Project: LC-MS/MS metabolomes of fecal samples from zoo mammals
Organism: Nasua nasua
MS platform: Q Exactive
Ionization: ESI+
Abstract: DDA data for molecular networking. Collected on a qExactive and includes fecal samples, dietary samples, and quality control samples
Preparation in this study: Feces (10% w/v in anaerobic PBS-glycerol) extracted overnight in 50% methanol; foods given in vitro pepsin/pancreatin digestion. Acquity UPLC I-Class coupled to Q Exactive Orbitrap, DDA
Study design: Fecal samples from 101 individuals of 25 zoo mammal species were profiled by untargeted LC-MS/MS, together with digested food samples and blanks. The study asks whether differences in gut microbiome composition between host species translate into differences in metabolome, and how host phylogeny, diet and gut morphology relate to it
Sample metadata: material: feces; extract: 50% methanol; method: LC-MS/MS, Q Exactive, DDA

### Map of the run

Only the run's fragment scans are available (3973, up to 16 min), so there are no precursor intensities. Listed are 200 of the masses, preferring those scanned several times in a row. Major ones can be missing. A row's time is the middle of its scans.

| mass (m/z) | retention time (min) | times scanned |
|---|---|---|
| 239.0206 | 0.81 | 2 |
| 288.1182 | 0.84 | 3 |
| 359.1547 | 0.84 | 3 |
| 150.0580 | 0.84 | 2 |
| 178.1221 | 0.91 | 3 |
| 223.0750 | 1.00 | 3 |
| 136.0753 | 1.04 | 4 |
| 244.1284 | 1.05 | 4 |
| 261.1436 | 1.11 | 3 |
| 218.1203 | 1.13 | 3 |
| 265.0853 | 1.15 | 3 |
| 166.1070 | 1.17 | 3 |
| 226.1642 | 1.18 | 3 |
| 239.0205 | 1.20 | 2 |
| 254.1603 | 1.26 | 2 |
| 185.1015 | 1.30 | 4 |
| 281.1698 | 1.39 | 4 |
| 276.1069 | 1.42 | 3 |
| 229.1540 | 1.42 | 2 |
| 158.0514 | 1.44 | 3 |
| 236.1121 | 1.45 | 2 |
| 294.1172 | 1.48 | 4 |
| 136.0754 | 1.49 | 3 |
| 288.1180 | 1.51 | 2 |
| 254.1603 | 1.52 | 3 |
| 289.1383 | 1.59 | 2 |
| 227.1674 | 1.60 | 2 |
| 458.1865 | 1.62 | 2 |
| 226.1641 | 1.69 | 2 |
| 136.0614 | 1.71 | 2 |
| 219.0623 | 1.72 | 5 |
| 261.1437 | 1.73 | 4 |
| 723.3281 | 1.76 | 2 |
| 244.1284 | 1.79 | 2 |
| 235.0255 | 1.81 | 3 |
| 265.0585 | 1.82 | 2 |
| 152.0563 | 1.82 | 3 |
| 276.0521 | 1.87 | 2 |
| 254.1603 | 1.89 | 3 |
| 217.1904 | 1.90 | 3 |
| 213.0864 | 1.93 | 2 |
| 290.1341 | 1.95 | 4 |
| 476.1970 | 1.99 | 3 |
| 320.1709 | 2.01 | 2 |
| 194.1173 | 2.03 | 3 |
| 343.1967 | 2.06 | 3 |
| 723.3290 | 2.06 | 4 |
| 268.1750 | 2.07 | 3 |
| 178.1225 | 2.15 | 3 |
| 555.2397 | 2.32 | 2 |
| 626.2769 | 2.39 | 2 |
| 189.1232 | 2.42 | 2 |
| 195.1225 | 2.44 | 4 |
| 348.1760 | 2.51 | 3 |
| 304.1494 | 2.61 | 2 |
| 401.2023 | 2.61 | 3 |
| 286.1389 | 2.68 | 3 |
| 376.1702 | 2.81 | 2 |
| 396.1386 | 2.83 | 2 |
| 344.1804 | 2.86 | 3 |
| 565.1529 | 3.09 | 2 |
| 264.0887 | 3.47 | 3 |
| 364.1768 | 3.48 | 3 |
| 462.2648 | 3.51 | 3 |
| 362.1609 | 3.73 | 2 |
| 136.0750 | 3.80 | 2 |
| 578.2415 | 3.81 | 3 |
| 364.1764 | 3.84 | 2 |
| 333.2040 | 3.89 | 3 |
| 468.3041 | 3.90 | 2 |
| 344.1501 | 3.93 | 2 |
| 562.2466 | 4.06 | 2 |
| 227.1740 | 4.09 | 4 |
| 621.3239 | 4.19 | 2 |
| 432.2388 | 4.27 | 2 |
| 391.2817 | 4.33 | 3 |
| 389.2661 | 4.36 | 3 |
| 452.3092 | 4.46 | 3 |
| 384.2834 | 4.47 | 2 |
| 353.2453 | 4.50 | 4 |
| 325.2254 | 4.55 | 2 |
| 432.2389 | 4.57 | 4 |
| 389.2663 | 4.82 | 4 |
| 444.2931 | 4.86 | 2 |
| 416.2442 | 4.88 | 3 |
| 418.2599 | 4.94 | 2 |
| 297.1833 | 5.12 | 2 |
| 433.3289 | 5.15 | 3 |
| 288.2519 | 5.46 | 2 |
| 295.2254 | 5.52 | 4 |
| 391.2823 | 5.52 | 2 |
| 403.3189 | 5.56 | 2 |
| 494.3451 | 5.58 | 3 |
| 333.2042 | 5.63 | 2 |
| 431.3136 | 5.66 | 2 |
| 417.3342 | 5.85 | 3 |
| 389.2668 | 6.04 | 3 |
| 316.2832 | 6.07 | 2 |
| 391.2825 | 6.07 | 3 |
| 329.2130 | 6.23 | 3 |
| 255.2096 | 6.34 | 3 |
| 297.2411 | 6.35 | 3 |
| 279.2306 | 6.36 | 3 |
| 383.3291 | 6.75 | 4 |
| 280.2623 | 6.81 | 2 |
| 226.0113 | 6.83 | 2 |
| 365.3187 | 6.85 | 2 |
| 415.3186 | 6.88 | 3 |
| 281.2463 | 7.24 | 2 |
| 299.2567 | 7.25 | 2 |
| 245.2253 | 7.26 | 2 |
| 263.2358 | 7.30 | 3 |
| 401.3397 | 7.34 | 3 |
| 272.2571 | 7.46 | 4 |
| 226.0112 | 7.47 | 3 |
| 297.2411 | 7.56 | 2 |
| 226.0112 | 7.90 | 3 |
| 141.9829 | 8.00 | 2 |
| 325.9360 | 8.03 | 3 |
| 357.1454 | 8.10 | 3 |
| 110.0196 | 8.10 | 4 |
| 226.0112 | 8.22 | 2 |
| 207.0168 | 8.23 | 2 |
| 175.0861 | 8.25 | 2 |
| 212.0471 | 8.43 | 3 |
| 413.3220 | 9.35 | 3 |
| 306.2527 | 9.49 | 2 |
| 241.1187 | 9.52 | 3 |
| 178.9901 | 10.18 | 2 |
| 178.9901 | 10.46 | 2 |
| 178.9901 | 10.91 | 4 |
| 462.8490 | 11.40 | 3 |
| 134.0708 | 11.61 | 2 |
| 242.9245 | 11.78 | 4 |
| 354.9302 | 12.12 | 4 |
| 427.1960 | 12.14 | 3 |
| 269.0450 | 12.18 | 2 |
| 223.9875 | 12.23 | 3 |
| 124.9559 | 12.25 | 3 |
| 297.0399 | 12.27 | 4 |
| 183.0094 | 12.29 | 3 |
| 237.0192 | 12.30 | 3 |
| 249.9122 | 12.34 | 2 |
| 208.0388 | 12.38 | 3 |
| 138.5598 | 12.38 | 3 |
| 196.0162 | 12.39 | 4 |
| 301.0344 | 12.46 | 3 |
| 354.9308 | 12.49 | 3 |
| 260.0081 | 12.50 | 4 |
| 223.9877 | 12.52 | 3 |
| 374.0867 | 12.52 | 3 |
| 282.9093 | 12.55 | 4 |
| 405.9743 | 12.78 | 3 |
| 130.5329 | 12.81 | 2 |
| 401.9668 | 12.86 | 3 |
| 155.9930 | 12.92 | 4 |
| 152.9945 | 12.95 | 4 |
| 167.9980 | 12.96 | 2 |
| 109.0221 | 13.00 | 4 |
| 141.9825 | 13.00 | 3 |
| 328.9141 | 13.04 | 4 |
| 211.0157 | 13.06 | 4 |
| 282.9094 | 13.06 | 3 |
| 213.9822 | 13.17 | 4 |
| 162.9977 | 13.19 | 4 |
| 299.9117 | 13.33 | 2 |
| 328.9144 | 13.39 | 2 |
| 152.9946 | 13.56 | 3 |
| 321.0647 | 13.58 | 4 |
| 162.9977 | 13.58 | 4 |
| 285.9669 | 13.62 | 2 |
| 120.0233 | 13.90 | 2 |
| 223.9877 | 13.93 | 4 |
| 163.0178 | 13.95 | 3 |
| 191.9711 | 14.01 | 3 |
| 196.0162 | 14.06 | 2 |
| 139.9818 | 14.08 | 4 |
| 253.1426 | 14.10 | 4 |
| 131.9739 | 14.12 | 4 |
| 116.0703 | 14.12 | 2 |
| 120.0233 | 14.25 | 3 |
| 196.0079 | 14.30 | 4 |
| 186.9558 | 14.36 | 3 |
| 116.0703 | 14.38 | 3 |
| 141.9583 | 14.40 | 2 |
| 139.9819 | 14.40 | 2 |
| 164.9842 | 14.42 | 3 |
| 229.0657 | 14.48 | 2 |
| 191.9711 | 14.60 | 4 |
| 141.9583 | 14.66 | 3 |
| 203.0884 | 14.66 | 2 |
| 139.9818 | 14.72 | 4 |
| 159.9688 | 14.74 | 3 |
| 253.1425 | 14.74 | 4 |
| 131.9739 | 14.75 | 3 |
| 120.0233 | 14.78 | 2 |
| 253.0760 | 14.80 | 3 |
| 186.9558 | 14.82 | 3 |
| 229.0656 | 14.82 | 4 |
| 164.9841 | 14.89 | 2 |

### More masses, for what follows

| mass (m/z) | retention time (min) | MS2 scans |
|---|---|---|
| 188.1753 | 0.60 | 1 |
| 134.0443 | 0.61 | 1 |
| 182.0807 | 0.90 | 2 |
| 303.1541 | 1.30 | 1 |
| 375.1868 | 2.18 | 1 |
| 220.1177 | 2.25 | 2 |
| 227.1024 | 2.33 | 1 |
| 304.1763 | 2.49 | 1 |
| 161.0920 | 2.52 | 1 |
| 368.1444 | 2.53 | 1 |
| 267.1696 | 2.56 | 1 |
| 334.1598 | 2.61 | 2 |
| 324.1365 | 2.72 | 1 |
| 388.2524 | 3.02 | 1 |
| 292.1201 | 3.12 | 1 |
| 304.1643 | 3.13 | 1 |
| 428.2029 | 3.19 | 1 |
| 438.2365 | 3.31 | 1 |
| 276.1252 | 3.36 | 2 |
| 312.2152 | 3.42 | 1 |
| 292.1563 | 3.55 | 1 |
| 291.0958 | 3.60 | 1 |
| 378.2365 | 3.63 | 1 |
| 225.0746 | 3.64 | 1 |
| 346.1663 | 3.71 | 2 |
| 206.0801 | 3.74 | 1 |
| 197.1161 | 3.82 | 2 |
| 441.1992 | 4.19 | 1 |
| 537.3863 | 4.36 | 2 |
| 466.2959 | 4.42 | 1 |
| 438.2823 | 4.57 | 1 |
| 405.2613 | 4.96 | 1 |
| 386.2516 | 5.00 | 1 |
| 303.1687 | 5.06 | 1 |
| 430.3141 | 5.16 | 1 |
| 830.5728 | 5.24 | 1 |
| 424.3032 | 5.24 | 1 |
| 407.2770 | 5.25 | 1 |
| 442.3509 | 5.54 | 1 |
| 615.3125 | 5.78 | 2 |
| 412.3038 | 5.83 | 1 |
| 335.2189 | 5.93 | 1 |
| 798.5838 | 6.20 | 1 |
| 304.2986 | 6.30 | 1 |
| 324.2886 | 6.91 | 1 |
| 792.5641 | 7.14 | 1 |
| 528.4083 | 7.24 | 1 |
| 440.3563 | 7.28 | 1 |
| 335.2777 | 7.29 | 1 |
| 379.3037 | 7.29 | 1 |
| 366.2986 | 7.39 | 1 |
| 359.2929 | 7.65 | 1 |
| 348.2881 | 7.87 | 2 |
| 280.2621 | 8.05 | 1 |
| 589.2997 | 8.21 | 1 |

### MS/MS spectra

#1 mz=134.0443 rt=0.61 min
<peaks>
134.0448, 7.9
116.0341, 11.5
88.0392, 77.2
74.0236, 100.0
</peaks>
Best structure, with high confidence: Aspartic acid, NC(CC(=O)O)C(=O)O (C4H7NO4, [M+H]+). Class: Carboxylic acids and derivatives.
Annotated peaks:
- m/z 134.0448 C4H8NO4+ (precursor)
- m/z 116.0341 C4H6NO3+ (H2O lost)
- m/z 88.0392 C3H6NO2+ (CH2O2 lost)
- m/z 74.0236 C2H4NO2+ (C2H4O2 lost)
Chance of each structure for C4H7NO4 [M+H]+:
- 0.97 Aspartic acid, NC(CC(=O)O)C(=O)O
- 0.03 something else

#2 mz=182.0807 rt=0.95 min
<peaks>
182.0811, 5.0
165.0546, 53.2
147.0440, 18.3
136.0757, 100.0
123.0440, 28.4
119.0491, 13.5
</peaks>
Level 2: Tyrosine | C9H11NO3 | [M+H]+ | NC(Cc1ccc(O)cc1)C(=O)O. Compound class: Organic acids and derivatives > Carboxylic acids and derivatives.
Annotated peaks:
- m/z 182.0811 C9H12NO3+ (precursor)
- m/z 165.0546 C9H9O3+ (NH3 lost)
- m/z 147.0440 C9H7O2+ (H2O + NH3 lost)
- m/z 136.0757 C8H10NO+ (CH2O2 lost)
- m/z 123.0440 C7H7O2+ (C2H5NO lost)
- m/z 119.0491 C8H7O+ (CH5NO2 lost)

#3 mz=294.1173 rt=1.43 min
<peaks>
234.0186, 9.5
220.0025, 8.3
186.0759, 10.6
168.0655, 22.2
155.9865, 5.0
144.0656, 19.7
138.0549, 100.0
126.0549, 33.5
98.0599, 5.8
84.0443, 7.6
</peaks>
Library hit: N-Acetylmuramic Acid; C11H19NO8; [M+H]+; CC(O)=NC1C(O)OC(CO)C(O)C1OC(C)C(=O)O. Belongs to Organooxygen compounds.
Annotated peaks:
- m/z 186.0759 C8H12NO4+
- m/z 168.0655 C8H10NO3+
- m/z 144.0656 C6H10NO3+
- m/z 138.0549 C7H8NO2+
- m/z 126.0549 C6H8NO2+
- m/z 98.0599 C5H8NO+
- m/z 84.0443 C4H6NO+

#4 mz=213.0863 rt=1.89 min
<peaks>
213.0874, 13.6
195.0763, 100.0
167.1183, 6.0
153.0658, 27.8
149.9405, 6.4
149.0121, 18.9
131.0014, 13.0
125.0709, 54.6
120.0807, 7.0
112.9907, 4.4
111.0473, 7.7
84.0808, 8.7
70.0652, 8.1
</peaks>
[M+H]+ of C9H12N2O4; a weak lead is O=C(O)CC1NC(=O)C2CCCN2C1=O or something close to it.
Annotated peaks:
- m/z 213.0874 C9H13N2O4+ (precursor)
- m/z 195.0763 C9H11N2O3+ (H2O lost)
- m/z 153.0658 C7H9N2O2+ (C2H4O2 lost)
- m/z 125.0709 C6H9N2O+ (C3H4O3 lost)
- m/z 120.0807 C8H10N+ (CH3NO4 lost)
- m/z 84.0808 C5H10N+
- m/z 70.0652 C4H8N+

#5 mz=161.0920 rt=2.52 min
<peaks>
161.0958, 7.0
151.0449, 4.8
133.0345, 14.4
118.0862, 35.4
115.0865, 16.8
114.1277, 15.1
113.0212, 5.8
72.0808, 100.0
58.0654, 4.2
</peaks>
[M+H]+ of C6H12N2O3, probably N-carbamoyl-valine, CC(C)C(NC(N)=O)C(=O)O. Class: Carboxylic acids and derivatives.
Annotated peaks:
- m/z 118.0862 C5H12NO2+ (HNCO lost)
- m/z 115.0865 C5H11N2O+ (CH2O2 lost)
- m/z 72.0808 C4H10N+ valine immonium
- m/z 58.0654 C3H8N+
Chance of each structure for C6H12N2O3 [M+H]+:
- 0.77 N-carbamoyl-valine, CC(C)C(NC(N)=O)C(=O)O
- 0.23 something else

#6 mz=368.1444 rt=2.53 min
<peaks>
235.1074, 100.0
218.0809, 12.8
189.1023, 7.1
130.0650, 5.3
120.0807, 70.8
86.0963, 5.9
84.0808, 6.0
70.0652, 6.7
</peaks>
[M+H]+ of C16H21N3O7; a weak lead is Asp-Phe-Ser, NC(CC(=O)O)C(=O)NC(Cc1ccccc1)C(=O)NC(CO)C(=O)O or something close to it.
Annotated peaks:
- m/z 235.1074 C12H15N2O3+
- m/z 218.0809 C12H12NO3+
- m/z 189.1023 C11H13N2O+
- m/z 130.0650 C9H8N+
- m/z 120.0807 C8H10N+
- m/z 86.0963 C5H12N+
- m/z 84.0808 C5H10N+
- m/z 70.0652 C4H8N+
Chance of each structure for C16H21N3O7 [M+H]+:
- 0.24 Asp-Phe-Ser, NC(CC(=O)O)C(=O)NC(Cc1ccccc1)C(=O)NC(CO)C(=O)O
- 0.05 NC(CC(=O)NC(Cc1ccccc1)C(=O)NC(CO)C(=O)O)C(=O)O (in silico)
- 0.71 something else

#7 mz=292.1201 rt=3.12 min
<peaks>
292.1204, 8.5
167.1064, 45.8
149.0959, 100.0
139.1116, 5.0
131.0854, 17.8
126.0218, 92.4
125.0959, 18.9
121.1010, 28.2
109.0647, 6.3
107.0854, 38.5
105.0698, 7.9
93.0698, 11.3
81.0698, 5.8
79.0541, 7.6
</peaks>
A weak lead: FA 10:2;O amide of taurine, C12H21NO5S, [M+H]+.
Annotated peaks:
- m/z 292.1204 C12H22NO5S+ (precursor)
- m/z 167.1064 C10H15O2+
- m/z 149.0959 C10H13O+
- m/z 139.1116 C9H15O+
- m/z 131.0854 C10H11+
- m/z 126.0218 C2H8NO3S+
- m/z 125.0959 C8H13O+
- m/z 121.1010 C9H13+
- m/z 109.0647 C7H9O+
- m/z 107.0854 C8H11+
- m/z 105.0698 C8H9+
- m/z 93.0698 C7H9+
- m/z 81.0698 C6H9+
- m/z 79.0541 C6H7+

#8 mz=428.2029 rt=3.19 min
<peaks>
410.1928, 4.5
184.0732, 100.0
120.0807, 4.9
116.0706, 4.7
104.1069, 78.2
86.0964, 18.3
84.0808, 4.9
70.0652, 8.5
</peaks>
Likely the lipid LPC 9:1;O2 (C17H34NO9P, [M+H]+).
Annotated peaks:
- m/z 410.1928 C17H33NO8P+ (H2O lost)
- m/z 184.0732 C5H15NO4P+
- m/z 120.0807 C8H10N+
- m/z 116.0706 C5H10NO2+
- m/z 104.1069 C5H14NO+
- m/z 86.0964 C5H12N+
- m/z 84.0808 C5H10N+
- m/z 70.0652 C4H8N+

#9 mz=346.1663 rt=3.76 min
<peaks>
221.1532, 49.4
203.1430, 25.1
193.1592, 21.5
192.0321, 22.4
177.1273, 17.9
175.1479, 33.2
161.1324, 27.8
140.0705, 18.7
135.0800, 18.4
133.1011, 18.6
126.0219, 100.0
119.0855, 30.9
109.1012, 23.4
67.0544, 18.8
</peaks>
A weak lead: FA 14:3;O amide of taurine, C16H27NO5S, [M+H]+.
Annotated peaks:
- m/z 221.1532 C14H21O2+
- m/z 203.1430 C14H19O+
- m/z 193.1592 C13H21O+
- m/z 192.0321 C6H10NO4S+
- m/z 177.1273 C12H17O+
- m/z 175.1479 C13H19+
- m/z 161.1324 C12H17+
- m/z 140.0705 C7H10NO2+
- m/z 135.0800 C9H11O+
- m/z 133.1011 C10H13+
- m/z 126.0219 C2H8NO3S+
- m/z 119.0855 C9H11+
- m/z 109.1012 C8H13+
- m/z 67.0544 C5H7+

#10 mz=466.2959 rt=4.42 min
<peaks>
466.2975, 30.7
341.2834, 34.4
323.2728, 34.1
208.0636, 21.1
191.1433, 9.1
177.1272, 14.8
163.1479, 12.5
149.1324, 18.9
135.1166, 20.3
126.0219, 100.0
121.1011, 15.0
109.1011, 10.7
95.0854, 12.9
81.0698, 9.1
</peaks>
[M+H-H2O]+, C26H45NO5S, CC(CCC(O)=NCCS(=O)(=O)O)C1CCC2C3CCC4CC(O)CCC4(C)C3CCC12C, Taurolithocholic acid [level 2]. (Steroids and steroid derivatives).
Annotated peaks:
- m/z 466.2975 C26H44NO4S+ (precursor)
- m/z 341.2834 C24H37O+
- m/z 323.2728 C24H35+
- m/z 208.0636 C7H14NO4S+ (piece *C(C)CCC(O)=NCCS(=O)(=O)O)
- m/z 191.1433 C13H19O+
- m/z 177.1272 C12H17O+
- m/z 163.1479 C12H19+
- m/z 149.1324 C11H17+
- m/z 135.1166 C10H15+
- m/z 126.0219 C2H8NO3S+
- m/z 121.1011 C9H13+
- m/z 109.1011 C8H13+
- m/z 95.0854 C7H11+
- m/z 81.0698 C6H9+

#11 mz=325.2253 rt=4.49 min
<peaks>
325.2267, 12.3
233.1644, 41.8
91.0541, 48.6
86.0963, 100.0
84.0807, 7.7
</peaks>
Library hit: Denatonium; C21H29N2O; [M]+; c1cccc(C[N+](CC)(CC)CC(=O)Nc2c(C)cccc2C)c1. Belongs to Organic acids and derivatives > Carboxylic acids and derivatives.
Annotated peaks:
- m/z 325.2267 C21H29N2O+ (precursor)
- m/z 233.1644 C14H21N2O+ (C7H8 lost)
- m/z 91.0541 C7H7+ benzyl/tropylium
- m/z 86.0963 C5H12N+
- m/z 84.0807 C5H10N+

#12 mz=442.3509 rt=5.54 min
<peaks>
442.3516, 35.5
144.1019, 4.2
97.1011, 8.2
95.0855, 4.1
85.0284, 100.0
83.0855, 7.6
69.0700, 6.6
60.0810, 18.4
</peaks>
Lipid: CAR 18:1;O (C25H47NO5, [M+H]+).
Annotated peaks:
- m/z 442.3516 C25H48NO5+ (precursor)
- m/z 144.1019 C7H14NO2+
- m/z 97.1011 C7H13+
- m/z 95.0855 C7H11+
- m/z 85.0284 C4H5O2+
- m/z 83.0855 C6H11+
- m/z 69.0700 C5H9+
- m/z 60.0810 C3H10N+

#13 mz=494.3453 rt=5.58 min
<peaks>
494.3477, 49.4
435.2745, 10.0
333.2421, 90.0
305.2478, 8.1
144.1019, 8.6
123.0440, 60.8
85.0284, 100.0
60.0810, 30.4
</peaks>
acylcarnitine; CAR 21:4;O2; C28H47NO6; [M+H]+.
Annotated peaks:
- m/z 494.3477 C28H48NO6+ (precursor)
- m/z 435.2745 C25H39O6+ (C3H9N lost)
- m/z 333.2421 C21H33O3+
- m/z 305.2478 C20H33O2+
- m/z 144.1019 C7H14NO2+
- m/z 123.0440 C7H7O2+
- m/z 85.0284 C4H5O2+
- m/z 60.0810 C3H10N+

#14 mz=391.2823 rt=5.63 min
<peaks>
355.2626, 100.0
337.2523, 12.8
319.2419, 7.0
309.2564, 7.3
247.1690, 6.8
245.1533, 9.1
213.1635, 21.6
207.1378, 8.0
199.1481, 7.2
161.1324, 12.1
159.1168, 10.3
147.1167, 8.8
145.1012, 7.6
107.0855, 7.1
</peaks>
C24H40O5, seen as [M+H-H2O]+. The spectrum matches cholic acid, CC(CCC(=O)O)C1CCC2C3C(O)CC4CC(O)CCC4(C)C3CC(O)C12C (MSI level 2). Class: Lipids and lipid-like molecules > Steroids and steroid derivatives.
Annotated peaks:
- m/z 355.2626 C24H35O2+ (2 H2O lost)
- m/z 337.2523 C24H33O+ (3 H2O lost)
- m/z 319.2419 C24H31+
- m/z 309.2564 C23H33+
- m/z 247.1690 C16H23O2+
- m/z 245.1533 C16H21O2+
- m/z 213.1635 C16H21+
- m/z 207.1378 C13H19O2+
- m/z 199.1481 C15H19+
- m/z 161.1324 C12H17+
- m/z 159.1168 C12H15+
- m/z 147.1167 C11H15+
- m/z 145.1012 C11H13+
- m/z 107.0855 C8H11+

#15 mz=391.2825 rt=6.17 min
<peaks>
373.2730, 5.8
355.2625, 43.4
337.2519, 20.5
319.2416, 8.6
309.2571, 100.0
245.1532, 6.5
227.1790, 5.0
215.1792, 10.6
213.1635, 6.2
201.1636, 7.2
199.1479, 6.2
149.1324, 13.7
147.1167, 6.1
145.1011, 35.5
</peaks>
Putatively 12-Ketolithocholic acid (C24H38O4, [M+H]+): CC(CCC(=O)O)C1CCC2C3CCC4CC(O)CCC4(C)C3CC(=O)C12C. Class: Steroids and steroid derivatives.
Annotated peaks:
- m/z 373.2730 C24H37O3+ (H2O lost)
- m/z 355.2625 C24H35O2+ (2 H2O lost)
- m/z 337.2519 C24H33O+ (3 H2O lost)
- m/z 319.2416 C24H31+
- m/z 309.2571 C23H33+
- m/z 245.1532 C16H21O2+
- m/z 227.1790 C17H23+
- m/z 215.1792 C16H23+
- m/z 213.1635 C16H21+
- m/z 201.1636 C15H21+
- m/z 199.1479 C15H19+
- m/z 149.1324 C11H17+
- m/z 147.1167 C11H15+
- m/z 145.1011 C11H13+

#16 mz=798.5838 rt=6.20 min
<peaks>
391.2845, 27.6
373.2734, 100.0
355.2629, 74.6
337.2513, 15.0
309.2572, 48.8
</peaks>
[2M+NH4]+ of C24H38O4; probably 12-Ketolithocholic acid, CC(CCC(=O)O)C1CCC2C3CCC4CC(O)CCC4(C)C3CC(=O)C12C or a near isomer. Class: Steroids and steroid derivatives. This ion alone may not settle the call.
Annotated peaks:
- m/z 391.2845 C24H39O4+
- m/z 373.2734 C24H37O3+
- m/z 355.2629 C24H35O2+
- m/z 337.2513 C24H33O+
- m/z 309.2572 C23H33+

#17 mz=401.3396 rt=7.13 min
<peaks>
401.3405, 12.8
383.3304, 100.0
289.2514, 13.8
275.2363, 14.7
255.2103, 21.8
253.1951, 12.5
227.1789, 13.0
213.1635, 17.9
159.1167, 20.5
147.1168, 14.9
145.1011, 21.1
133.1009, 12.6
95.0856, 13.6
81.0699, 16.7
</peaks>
[M+H-2H2O]+, C27H48O4, C(CCC(C)CO)C(C)C1CCC2C3C(O)CC4CC(O)CCC4(C)C3CC(O)C12C, 5beta-Cholestane-3alpha,7alpha,12alpha,26-tetrol [level 2]. Class: Lipids and lipid-like molecules / Steroids and steroid derivatives.
Annotated peaks:
- m/z 401.3405 C27H45O2+ (precursor)
- m/z 383.3304 C27H43O+ (H2O lost)
- m/z 289.2514 C20H33O+
- m/z 275.2363 C19H31O+
- m/z 255.2103 C19H27+
- m/z 227.1789 C17H23+
- m/z 213.1635 C16H21+
- m/z 159.1167 C12H15+
- m/z 147.1168 C11H15+
- m/z 145.1011 C11H13+
- m/z 133.1009 C10H13+
- m/z 95.0856 C7H11+

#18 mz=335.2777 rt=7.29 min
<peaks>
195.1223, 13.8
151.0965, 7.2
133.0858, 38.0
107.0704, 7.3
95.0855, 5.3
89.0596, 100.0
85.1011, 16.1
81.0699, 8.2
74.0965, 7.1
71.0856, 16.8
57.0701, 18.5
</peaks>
[M+H]+ of C18H38O5; a weak lead is 2-[2-[2-(2-decoxyethoxy)ethoxy]ethoxy]ethanol, CCCCCCCCCCOCCOCCOCCOCCO or something close to it. Class: Organooxygen compounds.
Annotated peaks:
- m/z 195.1223 C8H19O5+
- m/z 151.0965 C6H15O4+
- m/z 107.0704 C4H11O3+
- m/z 95.0855 C7H11+
- m/z 85.1011 C6H13+
- m/z 81.0699 C6H9+
- m/z 71.0856 C5H11+
- m/z 57.0701 C4H9+

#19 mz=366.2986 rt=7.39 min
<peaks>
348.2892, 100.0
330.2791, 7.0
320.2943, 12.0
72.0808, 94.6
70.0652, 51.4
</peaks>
A weak lead: FA 18:2;O2 amide of pyrrolidine, C22H39NO3, [M+H]+.
Annotated peaks:
- m/z 348.2892 C22H38NO2+ (H2O lost)
- m/z 330.2791 C22H36NO+ (2 H2O lost)
- m/z 320.2943 C21H38NO+ (CH2O2 lost)
- m/z 72.0808 C4H10N+
- m/z 70.0652 C4H8N+

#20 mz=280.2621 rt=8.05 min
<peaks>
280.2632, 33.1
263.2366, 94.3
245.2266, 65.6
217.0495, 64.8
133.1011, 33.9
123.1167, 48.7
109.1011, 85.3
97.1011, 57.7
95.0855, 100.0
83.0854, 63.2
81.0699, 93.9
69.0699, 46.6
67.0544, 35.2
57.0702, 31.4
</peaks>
A weak lead: FA 18:2 amide, C18H33NO, [M+H]+.
Annotated peaks:
- m/z 280.2632 C18H34NO+ (precursor)
- m/z 263.2366 C18H31O+ (NH3 lost)
- m/z 245.2266 C18H29+ (H2O + NH3 lost)
- m/z 133.1011 C10H13+
- m/z 123.1167 C9H15+
- m/z 109.1011 C8H13+
- m/z 97.1011 C7H13+
- m/z 95.0855 C7H11+
- m/z 83.0854 C6H11+
- m/z 81.0699 C6H9+
- m/z 69.0699 C5H9+
- m/z 67.0544 C5H7+
- m/z 57.0702 C4H9+

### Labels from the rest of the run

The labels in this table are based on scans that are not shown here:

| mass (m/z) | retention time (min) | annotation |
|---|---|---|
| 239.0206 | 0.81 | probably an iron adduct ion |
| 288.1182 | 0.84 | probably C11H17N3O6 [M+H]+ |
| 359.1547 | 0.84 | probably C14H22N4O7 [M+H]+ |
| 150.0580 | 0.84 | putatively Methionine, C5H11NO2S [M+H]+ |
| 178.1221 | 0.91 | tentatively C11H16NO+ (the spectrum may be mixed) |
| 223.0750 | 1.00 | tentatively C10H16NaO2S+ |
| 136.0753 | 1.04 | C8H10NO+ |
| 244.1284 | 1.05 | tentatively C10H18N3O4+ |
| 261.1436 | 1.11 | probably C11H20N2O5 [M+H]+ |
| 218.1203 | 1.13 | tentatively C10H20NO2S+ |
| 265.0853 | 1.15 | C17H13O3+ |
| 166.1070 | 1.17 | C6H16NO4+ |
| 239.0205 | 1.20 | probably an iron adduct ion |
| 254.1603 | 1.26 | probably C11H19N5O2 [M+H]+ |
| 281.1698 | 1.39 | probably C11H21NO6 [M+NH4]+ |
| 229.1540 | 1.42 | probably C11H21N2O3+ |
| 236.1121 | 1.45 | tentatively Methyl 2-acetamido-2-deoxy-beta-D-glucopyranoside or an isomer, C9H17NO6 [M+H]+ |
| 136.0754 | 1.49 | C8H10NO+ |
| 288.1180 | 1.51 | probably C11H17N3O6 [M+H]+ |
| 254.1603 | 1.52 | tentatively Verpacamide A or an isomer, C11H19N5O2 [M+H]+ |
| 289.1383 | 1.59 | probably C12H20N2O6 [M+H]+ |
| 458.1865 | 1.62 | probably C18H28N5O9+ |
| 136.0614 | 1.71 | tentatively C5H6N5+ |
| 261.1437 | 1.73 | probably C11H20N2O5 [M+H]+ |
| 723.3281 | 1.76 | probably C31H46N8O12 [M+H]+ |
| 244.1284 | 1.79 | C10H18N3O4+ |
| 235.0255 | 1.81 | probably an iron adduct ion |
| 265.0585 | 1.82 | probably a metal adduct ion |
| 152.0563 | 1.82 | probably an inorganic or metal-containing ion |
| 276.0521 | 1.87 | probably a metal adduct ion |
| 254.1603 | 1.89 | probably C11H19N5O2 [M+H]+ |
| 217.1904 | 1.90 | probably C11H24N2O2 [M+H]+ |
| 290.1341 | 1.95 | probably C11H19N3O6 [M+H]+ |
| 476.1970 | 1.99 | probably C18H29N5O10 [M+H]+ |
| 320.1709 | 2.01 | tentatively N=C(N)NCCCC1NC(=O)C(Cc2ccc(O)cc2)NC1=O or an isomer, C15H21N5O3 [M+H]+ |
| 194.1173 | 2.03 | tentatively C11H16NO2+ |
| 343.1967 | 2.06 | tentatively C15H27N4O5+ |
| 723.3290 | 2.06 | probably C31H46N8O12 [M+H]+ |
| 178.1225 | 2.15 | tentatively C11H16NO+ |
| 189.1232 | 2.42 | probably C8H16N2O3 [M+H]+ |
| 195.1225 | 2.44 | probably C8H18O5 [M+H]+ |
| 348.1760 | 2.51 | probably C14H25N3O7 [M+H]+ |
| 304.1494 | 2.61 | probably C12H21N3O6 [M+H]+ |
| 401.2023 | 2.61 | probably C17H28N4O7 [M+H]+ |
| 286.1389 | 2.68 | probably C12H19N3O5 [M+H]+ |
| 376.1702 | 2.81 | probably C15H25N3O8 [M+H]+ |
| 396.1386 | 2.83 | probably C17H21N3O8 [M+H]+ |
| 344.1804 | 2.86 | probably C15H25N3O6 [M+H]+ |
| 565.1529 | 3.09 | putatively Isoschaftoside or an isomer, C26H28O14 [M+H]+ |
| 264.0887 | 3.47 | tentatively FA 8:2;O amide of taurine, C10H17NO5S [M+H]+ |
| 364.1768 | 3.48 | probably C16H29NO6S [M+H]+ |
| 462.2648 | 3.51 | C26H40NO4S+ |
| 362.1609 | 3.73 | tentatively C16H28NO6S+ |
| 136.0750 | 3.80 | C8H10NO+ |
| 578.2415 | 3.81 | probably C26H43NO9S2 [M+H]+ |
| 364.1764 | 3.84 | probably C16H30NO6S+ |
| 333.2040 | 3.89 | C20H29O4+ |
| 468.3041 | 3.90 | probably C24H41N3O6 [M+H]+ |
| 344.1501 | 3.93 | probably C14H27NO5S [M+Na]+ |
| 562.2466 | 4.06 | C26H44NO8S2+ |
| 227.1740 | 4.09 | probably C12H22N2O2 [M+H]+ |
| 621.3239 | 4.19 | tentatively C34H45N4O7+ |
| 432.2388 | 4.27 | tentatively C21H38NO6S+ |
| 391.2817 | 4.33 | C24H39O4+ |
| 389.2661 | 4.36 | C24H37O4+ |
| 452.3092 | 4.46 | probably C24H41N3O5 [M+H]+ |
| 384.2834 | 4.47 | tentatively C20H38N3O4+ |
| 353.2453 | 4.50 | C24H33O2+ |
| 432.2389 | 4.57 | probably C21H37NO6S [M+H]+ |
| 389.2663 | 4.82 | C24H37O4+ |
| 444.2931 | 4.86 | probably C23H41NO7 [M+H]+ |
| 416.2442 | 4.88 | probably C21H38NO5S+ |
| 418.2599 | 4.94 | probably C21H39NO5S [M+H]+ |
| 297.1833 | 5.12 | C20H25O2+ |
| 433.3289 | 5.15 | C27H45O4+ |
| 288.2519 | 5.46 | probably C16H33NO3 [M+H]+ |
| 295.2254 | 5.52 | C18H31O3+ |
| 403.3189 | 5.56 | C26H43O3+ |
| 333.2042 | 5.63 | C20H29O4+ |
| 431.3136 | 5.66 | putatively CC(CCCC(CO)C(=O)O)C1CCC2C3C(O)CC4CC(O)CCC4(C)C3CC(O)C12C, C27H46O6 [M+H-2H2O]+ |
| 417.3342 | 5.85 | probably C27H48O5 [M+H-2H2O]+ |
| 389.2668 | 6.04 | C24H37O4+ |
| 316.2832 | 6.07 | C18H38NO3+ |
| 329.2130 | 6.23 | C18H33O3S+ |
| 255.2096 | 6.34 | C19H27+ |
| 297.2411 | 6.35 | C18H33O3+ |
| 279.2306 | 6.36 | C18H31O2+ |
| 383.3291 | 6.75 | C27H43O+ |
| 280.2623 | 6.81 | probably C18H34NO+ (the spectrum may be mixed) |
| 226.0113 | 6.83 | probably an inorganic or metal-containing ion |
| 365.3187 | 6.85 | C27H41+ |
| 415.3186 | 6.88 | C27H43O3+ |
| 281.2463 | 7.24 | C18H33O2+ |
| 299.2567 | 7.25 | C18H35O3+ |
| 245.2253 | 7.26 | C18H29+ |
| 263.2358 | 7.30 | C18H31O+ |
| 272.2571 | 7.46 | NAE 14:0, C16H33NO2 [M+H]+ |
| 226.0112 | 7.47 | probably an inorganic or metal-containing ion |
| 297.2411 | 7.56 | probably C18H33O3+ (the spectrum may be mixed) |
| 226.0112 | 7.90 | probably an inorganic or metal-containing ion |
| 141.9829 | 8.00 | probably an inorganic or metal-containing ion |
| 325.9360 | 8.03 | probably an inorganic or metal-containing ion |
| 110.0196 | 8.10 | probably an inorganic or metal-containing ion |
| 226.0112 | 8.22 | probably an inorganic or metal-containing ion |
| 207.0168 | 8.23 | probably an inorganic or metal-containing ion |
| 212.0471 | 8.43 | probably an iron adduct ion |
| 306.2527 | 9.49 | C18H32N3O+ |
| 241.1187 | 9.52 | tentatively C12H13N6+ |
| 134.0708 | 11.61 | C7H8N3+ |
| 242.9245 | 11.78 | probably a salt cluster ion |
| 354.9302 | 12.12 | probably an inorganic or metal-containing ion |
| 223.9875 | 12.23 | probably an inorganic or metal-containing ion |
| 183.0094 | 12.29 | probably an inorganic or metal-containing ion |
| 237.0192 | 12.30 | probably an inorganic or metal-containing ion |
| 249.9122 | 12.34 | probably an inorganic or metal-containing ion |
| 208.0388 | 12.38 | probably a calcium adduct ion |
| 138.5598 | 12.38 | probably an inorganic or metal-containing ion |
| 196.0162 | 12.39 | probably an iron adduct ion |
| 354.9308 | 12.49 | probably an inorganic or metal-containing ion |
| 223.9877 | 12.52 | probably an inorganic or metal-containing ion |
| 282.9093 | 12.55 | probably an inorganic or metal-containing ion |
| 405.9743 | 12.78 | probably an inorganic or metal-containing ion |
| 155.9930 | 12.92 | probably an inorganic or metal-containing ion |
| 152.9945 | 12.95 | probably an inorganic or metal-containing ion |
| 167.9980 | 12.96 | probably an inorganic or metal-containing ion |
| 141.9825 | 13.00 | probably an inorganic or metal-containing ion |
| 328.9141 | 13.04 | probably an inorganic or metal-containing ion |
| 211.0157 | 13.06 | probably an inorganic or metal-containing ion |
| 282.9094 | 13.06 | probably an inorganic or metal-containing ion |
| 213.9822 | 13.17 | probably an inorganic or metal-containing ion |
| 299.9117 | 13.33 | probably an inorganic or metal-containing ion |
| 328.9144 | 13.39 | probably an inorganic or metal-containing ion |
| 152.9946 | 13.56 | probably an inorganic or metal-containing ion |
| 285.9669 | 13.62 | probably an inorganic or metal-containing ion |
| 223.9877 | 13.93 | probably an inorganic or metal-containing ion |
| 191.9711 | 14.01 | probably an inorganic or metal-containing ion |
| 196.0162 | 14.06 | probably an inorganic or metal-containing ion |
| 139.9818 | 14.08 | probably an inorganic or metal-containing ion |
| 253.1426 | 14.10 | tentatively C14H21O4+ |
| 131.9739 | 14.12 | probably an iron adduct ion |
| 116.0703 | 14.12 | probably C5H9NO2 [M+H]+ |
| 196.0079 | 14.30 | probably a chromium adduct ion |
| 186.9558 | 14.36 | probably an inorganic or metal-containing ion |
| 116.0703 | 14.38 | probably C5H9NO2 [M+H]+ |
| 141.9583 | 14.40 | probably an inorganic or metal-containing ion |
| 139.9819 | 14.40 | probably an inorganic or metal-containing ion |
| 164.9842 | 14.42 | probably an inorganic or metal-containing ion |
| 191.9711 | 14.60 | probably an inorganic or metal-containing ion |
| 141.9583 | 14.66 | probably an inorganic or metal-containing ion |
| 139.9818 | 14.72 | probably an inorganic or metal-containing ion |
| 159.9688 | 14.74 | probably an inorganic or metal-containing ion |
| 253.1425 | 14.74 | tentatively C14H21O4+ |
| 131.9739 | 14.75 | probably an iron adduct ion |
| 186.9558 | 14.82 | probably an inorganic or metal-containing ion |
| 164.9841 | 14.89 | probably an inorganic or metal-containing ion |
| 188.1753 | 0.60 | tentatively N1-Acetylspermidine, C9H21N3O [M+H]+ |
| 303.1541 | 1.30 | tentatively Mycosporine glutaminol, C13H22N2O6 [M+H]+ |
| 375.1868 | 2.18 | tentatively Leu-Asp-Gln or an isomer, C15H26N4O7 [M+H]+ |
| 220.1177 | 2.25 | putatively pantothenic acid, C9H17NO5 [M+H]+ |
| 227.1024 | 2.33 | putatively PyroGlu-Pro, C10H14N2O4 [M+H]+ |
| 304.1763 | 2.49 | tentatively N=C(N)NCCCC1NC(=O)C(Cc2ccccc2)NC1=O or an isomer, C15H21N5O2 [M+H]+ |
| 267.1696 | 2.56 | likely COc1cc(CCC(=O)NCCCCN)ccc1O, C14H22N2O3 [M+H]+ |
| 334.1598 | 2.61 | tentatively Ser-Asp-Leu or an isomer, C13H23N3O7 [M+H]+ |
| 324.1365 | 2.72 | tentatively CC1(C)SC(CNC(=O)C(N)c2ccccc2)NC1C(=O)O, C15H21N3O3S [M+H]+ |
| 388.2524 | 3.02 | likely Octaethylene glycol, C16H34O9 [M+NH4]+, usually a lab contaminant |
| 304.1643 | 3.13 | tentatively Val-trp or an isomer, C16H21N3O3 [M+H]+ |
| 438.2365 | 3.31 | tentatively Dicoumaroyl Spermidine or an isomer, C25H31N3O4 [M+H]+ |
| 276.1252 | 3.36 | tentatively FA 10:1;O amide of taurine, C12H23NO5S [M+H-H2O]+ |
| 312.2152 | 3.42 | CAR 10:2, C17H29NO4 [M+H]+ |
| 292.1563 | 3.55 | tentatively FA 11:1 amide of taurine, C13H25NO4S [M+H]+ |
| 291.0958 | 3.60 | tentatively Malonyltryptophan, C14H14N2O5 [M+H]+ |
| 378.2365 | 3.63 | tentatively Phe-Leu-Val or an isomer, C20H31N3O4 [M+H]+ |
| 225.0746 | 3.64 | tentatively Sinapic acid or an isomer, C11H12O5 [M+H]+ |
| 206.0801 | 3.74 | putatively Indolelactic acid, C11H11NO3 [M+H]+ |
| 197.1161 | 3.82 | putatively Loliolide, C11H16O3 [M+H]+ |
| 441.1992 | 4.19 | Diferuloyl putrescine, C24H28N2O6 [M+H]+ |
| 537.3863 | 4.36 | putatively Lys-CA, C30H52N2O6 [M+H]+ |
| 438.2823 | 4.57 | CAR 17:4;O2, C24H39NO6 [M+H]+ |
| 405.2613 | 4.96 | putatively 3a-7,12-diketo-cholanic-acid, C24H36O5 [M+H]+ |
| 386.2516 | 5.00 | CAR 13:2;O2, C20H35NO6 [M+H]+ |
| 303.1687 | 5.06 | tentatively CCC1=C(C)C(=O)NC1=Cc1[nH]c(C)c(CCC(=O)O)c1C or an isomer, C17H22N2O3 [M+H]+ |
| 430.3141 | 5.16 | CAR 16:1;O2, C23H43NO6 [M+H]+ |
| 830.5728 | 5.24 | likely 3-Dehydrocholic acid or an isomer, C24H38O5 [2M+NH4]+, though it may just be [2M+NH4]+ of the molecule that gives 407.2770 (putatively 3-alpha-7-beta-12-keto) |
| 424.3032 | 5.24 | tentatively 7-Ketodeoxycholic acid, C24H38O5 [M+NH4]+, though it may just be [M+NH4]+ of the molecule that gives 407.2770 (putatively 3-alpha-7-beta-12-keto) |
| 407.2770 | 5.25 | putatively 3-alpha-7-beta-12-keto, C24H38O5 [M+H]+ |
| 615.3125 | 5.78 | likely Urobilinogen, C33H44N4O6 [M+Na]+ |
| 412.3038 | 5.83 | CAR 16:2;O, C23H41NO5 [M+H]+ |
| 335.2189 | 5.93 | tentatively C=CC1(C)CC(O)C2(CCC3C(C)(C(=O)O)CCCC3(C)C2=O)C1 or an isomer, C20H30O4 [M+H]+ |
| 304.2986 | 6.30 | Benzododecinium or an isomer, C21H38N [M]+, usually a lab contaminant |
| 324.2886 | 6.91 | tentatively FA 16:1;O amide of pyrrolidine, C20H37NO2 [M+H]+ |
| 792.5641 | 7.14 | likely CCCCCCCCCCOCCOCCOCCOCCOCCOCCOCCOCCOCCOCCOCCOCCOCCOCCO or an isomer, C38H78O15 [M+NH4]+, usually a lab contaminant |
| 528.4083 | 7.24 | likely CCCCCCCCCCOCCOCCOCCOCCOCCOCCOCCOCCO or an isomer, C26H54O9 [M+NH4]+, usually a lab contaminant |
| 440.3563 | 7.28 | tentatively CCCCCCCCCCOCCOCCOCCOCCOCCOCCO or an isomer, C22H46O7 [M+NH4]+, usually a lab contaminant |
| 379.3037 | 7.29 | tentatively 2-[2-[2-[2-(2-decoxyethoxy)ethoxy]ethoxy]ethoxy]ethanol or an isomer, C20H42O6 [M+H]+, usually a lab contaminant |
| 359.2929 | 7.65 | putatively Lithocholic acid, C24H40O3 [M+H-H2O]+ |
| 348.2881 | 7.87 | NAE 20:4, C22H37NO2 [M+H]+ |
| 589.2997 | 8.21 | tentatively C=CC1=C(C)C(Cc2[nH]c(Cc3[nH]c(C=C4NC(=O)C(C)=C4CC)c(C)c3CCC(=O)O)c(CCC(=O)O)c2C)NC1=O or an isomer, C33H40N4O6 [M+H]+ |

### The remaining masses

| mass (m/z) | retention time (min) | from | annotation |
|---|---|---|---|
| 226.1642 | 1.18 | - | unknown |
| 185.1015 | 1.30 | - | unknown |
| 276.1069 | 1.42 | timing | probably [M+H-H2O]+ of the molecule that gives 294.1172 (putatively N-Acetylmuramic Acid) |
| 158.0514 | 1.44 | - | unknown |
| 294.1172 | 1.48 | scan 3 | putatively N-Acetylmuramic Acid, C11H19NO8 [M+H]+ |
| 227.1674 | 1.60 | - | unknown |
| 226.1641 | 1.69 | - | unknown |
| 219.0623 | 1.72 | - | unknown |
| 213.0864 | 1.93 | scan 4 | tentatively O=C(O)CC1NC(=O)C2CCCN2C1=O or an isomer, C9H12N2O4 [M+H]+ |
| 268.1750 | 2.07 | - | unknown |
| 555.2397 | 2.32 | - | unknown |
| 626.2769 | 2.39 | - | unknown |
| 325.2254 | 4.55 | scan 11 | putatively Denatonium, C21H29N2O [M]+, usually a lab contaminant |
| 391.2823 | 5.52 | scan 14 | putatively cholic acid, C24H40O5 [M+H-H2O]+ |
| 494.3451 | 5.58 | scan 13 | CAR 21:4;O2, C28H47NO6 [M+H]+ |
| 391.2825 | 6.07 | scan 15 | putatively 12-Ketolithocholic acid, C24H38O4 [M+H]+ |
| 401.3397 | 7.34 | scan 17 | putatively 5beta-Cholestane-3alpha,7alpha,12alpha,26-tetrol, C27H48O4 [M+H-2H2O]+ |
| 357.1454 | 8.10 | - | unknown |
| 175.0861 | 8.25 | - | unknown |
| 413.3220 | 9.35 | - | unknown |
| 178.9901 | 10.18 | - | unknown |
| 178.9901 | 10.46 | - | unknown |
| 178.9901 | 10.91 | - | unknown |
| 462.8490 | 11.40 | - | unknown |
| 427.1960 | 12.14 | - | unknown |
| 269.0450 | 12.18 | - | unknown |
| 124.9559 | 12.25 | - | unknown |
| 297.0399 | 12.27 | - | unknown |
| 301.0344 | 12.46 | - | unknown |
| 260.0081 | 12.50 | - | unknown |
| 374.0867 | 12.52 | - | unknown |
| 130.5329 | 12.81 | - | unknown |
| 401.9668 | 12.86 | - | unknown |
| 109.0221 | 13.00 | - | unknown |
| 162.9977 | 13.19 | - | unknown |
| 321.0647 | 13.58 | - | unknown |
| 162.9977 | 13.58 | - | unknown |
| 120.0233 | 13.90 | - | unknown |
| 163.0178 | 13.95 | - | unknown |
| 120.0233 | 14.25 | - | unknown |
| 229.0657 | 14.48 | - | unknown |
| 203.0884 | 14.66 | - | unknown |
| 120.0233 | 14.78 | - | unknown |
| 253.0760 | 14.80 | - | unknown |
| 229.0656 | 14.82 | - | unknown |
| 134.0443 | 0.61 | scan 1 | Aspartic acid, C4H7NO4 [M+H]+ |
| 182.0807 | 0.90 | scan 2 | putatively Tyrosine, C9H11NO3 [M+H]+ |
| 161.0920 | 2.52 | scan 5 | likely N-carbamoyl-valine, C6H12N2O3 [M+H]+ |
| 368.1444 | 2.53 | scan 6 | tentatively Asp-Phe-Ser or an isomer, C16H21N3O7 [M+H]+ |
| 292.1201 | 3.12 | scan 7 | tentatively FA 10:2;O amide of taurine, C12H21NO5S [M+H]+ |
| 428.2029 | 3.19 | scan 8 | likely LPC 9:1;O2, C17H34NO9P [M+H]+ |
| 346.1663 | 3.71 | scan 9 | tentatively FA 14:3;O amide of taurine, C16H27NO5S [M+H]+ |
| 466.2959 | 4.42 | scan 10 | putatively Taurolithocholic acid, C26H45NO5S [M+H-H2O]+ |
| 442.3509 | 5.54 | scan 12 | CAR 18:1;O, C25H47NO5 [M+H]+ |
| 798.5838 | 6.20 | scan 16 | likely 12-Ketolithocholic acid or an isomer, C24H38O4 [2M+NH4]+ |
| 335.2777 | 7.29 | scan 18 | tentatively 2-[2-[2-(2-decoxyethoxy)ethoxy]ethoxy]ethanol or an isomer, C18H38O5 [M+H]+, usually a lab contaminant |
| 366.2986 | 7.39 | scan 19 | tentatively FA 18:2;O2 amide of pyrrolidine, C22H39NO3 [M+H]+ |
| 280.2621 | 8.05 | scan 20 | tentatively FA 18:2 amide, C18H33NO [M+H]+ |

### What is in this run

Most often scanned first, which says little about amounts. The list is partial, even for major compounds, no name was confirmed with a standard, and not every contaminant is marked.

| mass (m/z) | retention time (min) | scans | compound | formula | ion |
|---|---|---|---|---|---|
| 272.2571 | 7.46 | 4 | NAE 14:0 | C16H33NO2 | [M+H]+ |
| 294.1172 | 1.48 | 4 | putatively N-Acetylmuramic Acid | C11H19NO8 | [M+H]+ |
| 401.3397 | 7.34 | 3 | putatively 5beta-Cholestane-3alpha,7alpha,12alpha,26-tetrol | C27H48O4 | [M+H-2H2O]+ |
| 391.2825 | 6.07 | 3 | putatively 12-Ketolithocholic acid | C24H38O4 | [M+H]+ |
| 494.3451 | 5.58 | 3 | CAR 21:4;O2 | C28H47NO6 | [M+H]+ |
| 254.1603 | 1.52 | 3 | tentatively Verpacamide A or an isomer | C11H19N5O2 | [M+H]+ |
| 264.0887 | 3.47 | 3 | tentatively FA 8:2;O amide of taurine | C10H17NO5S | [M+H]+ |
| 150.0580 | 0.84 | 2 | putatively Methionine | C5H11NO2S | [M+H]+ |
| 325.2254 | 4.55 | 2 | putatively Denatonium, usually a lab contaminant | C21H29N2O | [M]+ |
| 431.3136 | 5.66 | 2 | putatively CC(CCCC(CO)C(=O)O)C1CCC2C3C(O)CC4CC(O)CCC4(C)C3CC(O)C12C | C27H46O6 | [M+H-2H2O]+ |
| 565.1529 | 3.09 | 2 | putatively Isoschaftoside or an isomer | C26H28O14 | [M+H]+ |
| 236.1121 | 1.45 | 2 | tentatively Methyl 2-acetamido-2-deoxy-beta-D-glucopyranoside or an isomer | C9H17NO6 | [M+H]+ |
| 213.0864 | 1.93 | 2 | tentatively O=C(O)CC1NC(=O)C2CCCN2C1=O or an isomer | C9H12N2O4 | [M+H]+ |
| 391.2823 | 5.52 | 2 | putatively cholic acid | C24H40O5 | [M+H-H2O]+ |
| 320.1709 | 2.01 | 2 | tentatively N=C(N)NCCCC1NC(=O)C(Cc2ccc(O)cc2)NC1=O or an isomer | C15H21N5O3 | [M+H]+ |
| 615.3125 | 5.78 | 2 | likely Urobilinogen | C33H44N4O6 | [M+Na]+ |
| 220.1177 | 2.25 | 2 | putatively pantothenic acid | C9H17NO5 | [M+H]+ |
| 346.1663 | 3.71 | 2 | tentatively FA 14:3;O amide of taurine | C16H27NO5S | [M+H]+ |
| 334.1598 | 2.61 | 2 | tentatively Ser-Asp-Leu or an isomer | C13H23N3O7 | [M+H]+ |
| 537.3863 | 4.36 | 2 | putatively Lys-CA | C30H52N2O6 | [M+H]+ |
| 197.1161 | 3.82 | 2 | putatively Loliolide | C11H16O3 | [M+H]+ |
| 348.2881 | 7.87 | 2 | NAE 20:4 | C22H37NO2 | [M+H]+ |
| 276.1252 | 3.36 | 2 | tentatively FA 10:1;O amide of taurine | C12H23NO5S | [M+H-H2O]+ |
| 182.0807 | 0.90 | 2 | putatively Tyrosine | C9H11NO3 | [M+H]+ |
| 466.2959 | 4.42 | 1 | putatively Taurolithocholic acid | C26H45NO5S | [M+H-H2O]+ |
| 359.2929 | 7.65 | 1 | putatively Lithocholic acid | C24H40O3 | [M+H-H2O]+ |
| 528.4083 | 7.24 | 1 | likely CCCCCCCCCCOCCOCCOCCOCCOCCOCCOCCOCCO or an isomer, usually a lab contaminant | C26H54O9 | [M+NH4]+ |
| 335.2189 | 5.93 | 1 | tentatively C=CC1(C)CC(O)C2(CCC3C(C)(C(=O)O)CCCC3(C)C2=O)C1 or an isomer | C20H30O4 | [M+H]+ |
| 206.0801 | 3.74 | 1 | putatively Indolelactic acid | C11H11NO3 | [M+H]+ |
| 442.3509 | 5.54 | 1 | CAR 18:1;O | C25H47NO5 | [M+H]+ |
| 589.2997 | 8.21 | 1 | tentatively C=CC1=C(C)C(Cc2[nH]c(Cc3[nH]c(C=C4NC(=O)C(C)=C4CC)c(C)c3CCC(=O)O)c(CCC(=O)O)c2C)NC1=O or an isomer | C33H40N4O6 | [M+H]+ |
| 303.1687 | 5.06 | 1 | tentatively CCC1=C(C)C(=O)NC1=Cc1[nH]c(C)c(CCC(=O)O)c1C or an isomer | C17H22N2O3 | [M+H]+ |
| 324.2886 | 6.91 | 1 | tentatively FA 16:1;O amide of pyrrolidine | C20H37NO2 | [M+H]+ |
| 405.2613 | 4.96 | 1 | putatively 3a-7,12-diketo-cholanic-acid | C24H36O5 | [M+H]+ |
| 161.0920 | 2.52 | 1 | likely N-carbamoyl-valine | C6H12N2O3 | [M+H]+ |
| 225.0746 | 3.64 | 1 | tentatively Sinapic acid or an isomer | C11H12O5 | [M+H]+ |
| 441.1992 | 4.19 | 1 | Diferuloyl putrescine | C24H28N2O6 | [M+H]+ |
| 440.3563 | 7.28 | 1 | tentatively CCCCCCCCCCOCCOCCOCCOCCOCCOCCO or an isomer, usually a lab contaminant | C22H46O7 | [M+NH4]+ |
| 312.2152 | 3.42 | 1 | CAR 10:2 | C17H29NO4 | [M+H]+ |
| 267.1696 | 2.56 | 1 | likely COc1cc(CCC(=O)NCCCCN)ccc1O | C14H22N2O3 | [M+H]+ |
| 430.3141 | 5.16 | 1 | CAR 16:1;O2 | C23H43NO6 | [M+H]+ |
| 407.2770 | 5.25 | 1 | putatively 3-alpha-7-beta-12-keto | C24H38O5 | [M+H]+ |
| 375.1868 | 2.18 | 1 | tentatively Leu-Asp-Gln or an isomer | C15H26N4O7 | [M+H]+ |
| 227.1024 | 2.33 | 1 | putatively PyroGlu-Pro | C10H14N2O4 | [M+H]+ |
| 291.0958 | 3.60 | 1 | tentatively Malonyltryptophan | C14H14N2O5 | [M+H]+ |
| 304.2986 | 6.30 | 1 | Benzododecinium or an isomer, usually a lab contaminant | C21H38N | [M]+ |
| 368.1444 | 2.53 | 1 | tentatively Asp-Phe-Ser or an isomer | C16H21N3O7 | [M+H]+ |
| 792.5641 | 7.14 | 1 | likely CCCCCCCCCCOCCOCCOCCOCCOCCOCCOCCOCCOCCOCCOCCOCCOCCOCCO or an isomer, usually a lab contaminant | C38H78O15 | [M+NH4]+ |
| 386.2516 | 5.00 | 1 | CAR 13:2;O2 | C20H35NO6 | [M+H]+ |
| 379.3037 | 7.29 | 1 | tentatively 2-[2-[2-[2-(2-decoxyethoxy)ethoxy]ethoxy]ethoxy]ethanol or an isomer, usually a lab contaminant | C20H42O6 | [M+H]+ |
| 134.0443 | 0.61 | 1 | Aspartic acid | C4H7NO4 | [M+H]+ |
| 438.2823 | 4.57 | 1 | CAR 17:4;O2 | C24H39NO6 | [M+H]+ |
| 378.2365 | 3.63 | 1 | tentatively Phe-Leu-Val or an isomer | C20H31N3O4 | [M+H]+ |
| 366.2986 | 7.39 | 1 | tentatively FA 18:2;O2 amide of pyrrolidine | C22H39NO3 | [M+H]+ |
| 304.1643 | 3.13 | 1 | tentatively Val-trp or an isomer | C16H21N3O3 | [M+H]+ |
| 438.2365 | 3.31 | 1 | tentatively Dicoumaroyl Spermidine or an isomer | C25H31N3O4 | [M+H]+ |
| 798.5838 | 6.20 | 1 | likely 12-Ketolithocholic acid or an isomer | C24H38O4 | [2M+NH4]+ |
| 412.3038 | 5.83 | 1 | CAR 16:2;O | C23H41NO5 | [M+H]+ |
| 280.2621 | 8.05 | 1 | tentatively FA 18:2 amide | C18H33NO | [M+H]+ |
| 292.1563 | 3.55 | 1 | tentatively FA 11:1 amide of taurine | C13H25NO4S | [M+H]+ |
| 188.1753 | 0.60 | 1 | tentatively N1-Acetylspermidine | C9H21N3O | [M+H]+ |
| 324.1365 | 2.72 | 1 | tentatively CC1(C)SC(CNC(=O)C(N)c2ccccc2)NC1C(=O)O | C15H21N3O3S | [M+H]+ |
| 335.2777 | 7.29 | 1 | tentatively 2-[2-[2-(2-decoxyethoxy)ethoxy]ethoxy]ethanol or an isomer, usually a lab contaminant | C18H38O5 | [M+H]+ |
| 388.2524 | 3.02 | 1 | likely Octaethylene glycol, usually a lab contaminant | C16H34O9 | [M+NH4]+ |
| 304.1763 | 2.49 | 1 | tentatively N=C(N)NCCCC1NC(=O)C(Cc2ccccc2)NC1=O or an isomer | C15H21N5O2 | [M+H]+ |
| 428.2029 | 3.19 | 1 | likely LPC 9:1;O2 | C17H34NO9P | [M+H]+ |
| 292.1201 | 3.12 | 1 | tentatively FA 10:2;O amide of taurine | C12H21NO5S | [M+H]+ |
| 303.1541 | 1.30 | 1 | tentatively Mycosporine glutaminol | C13H22N2O6 | [M+H]+ |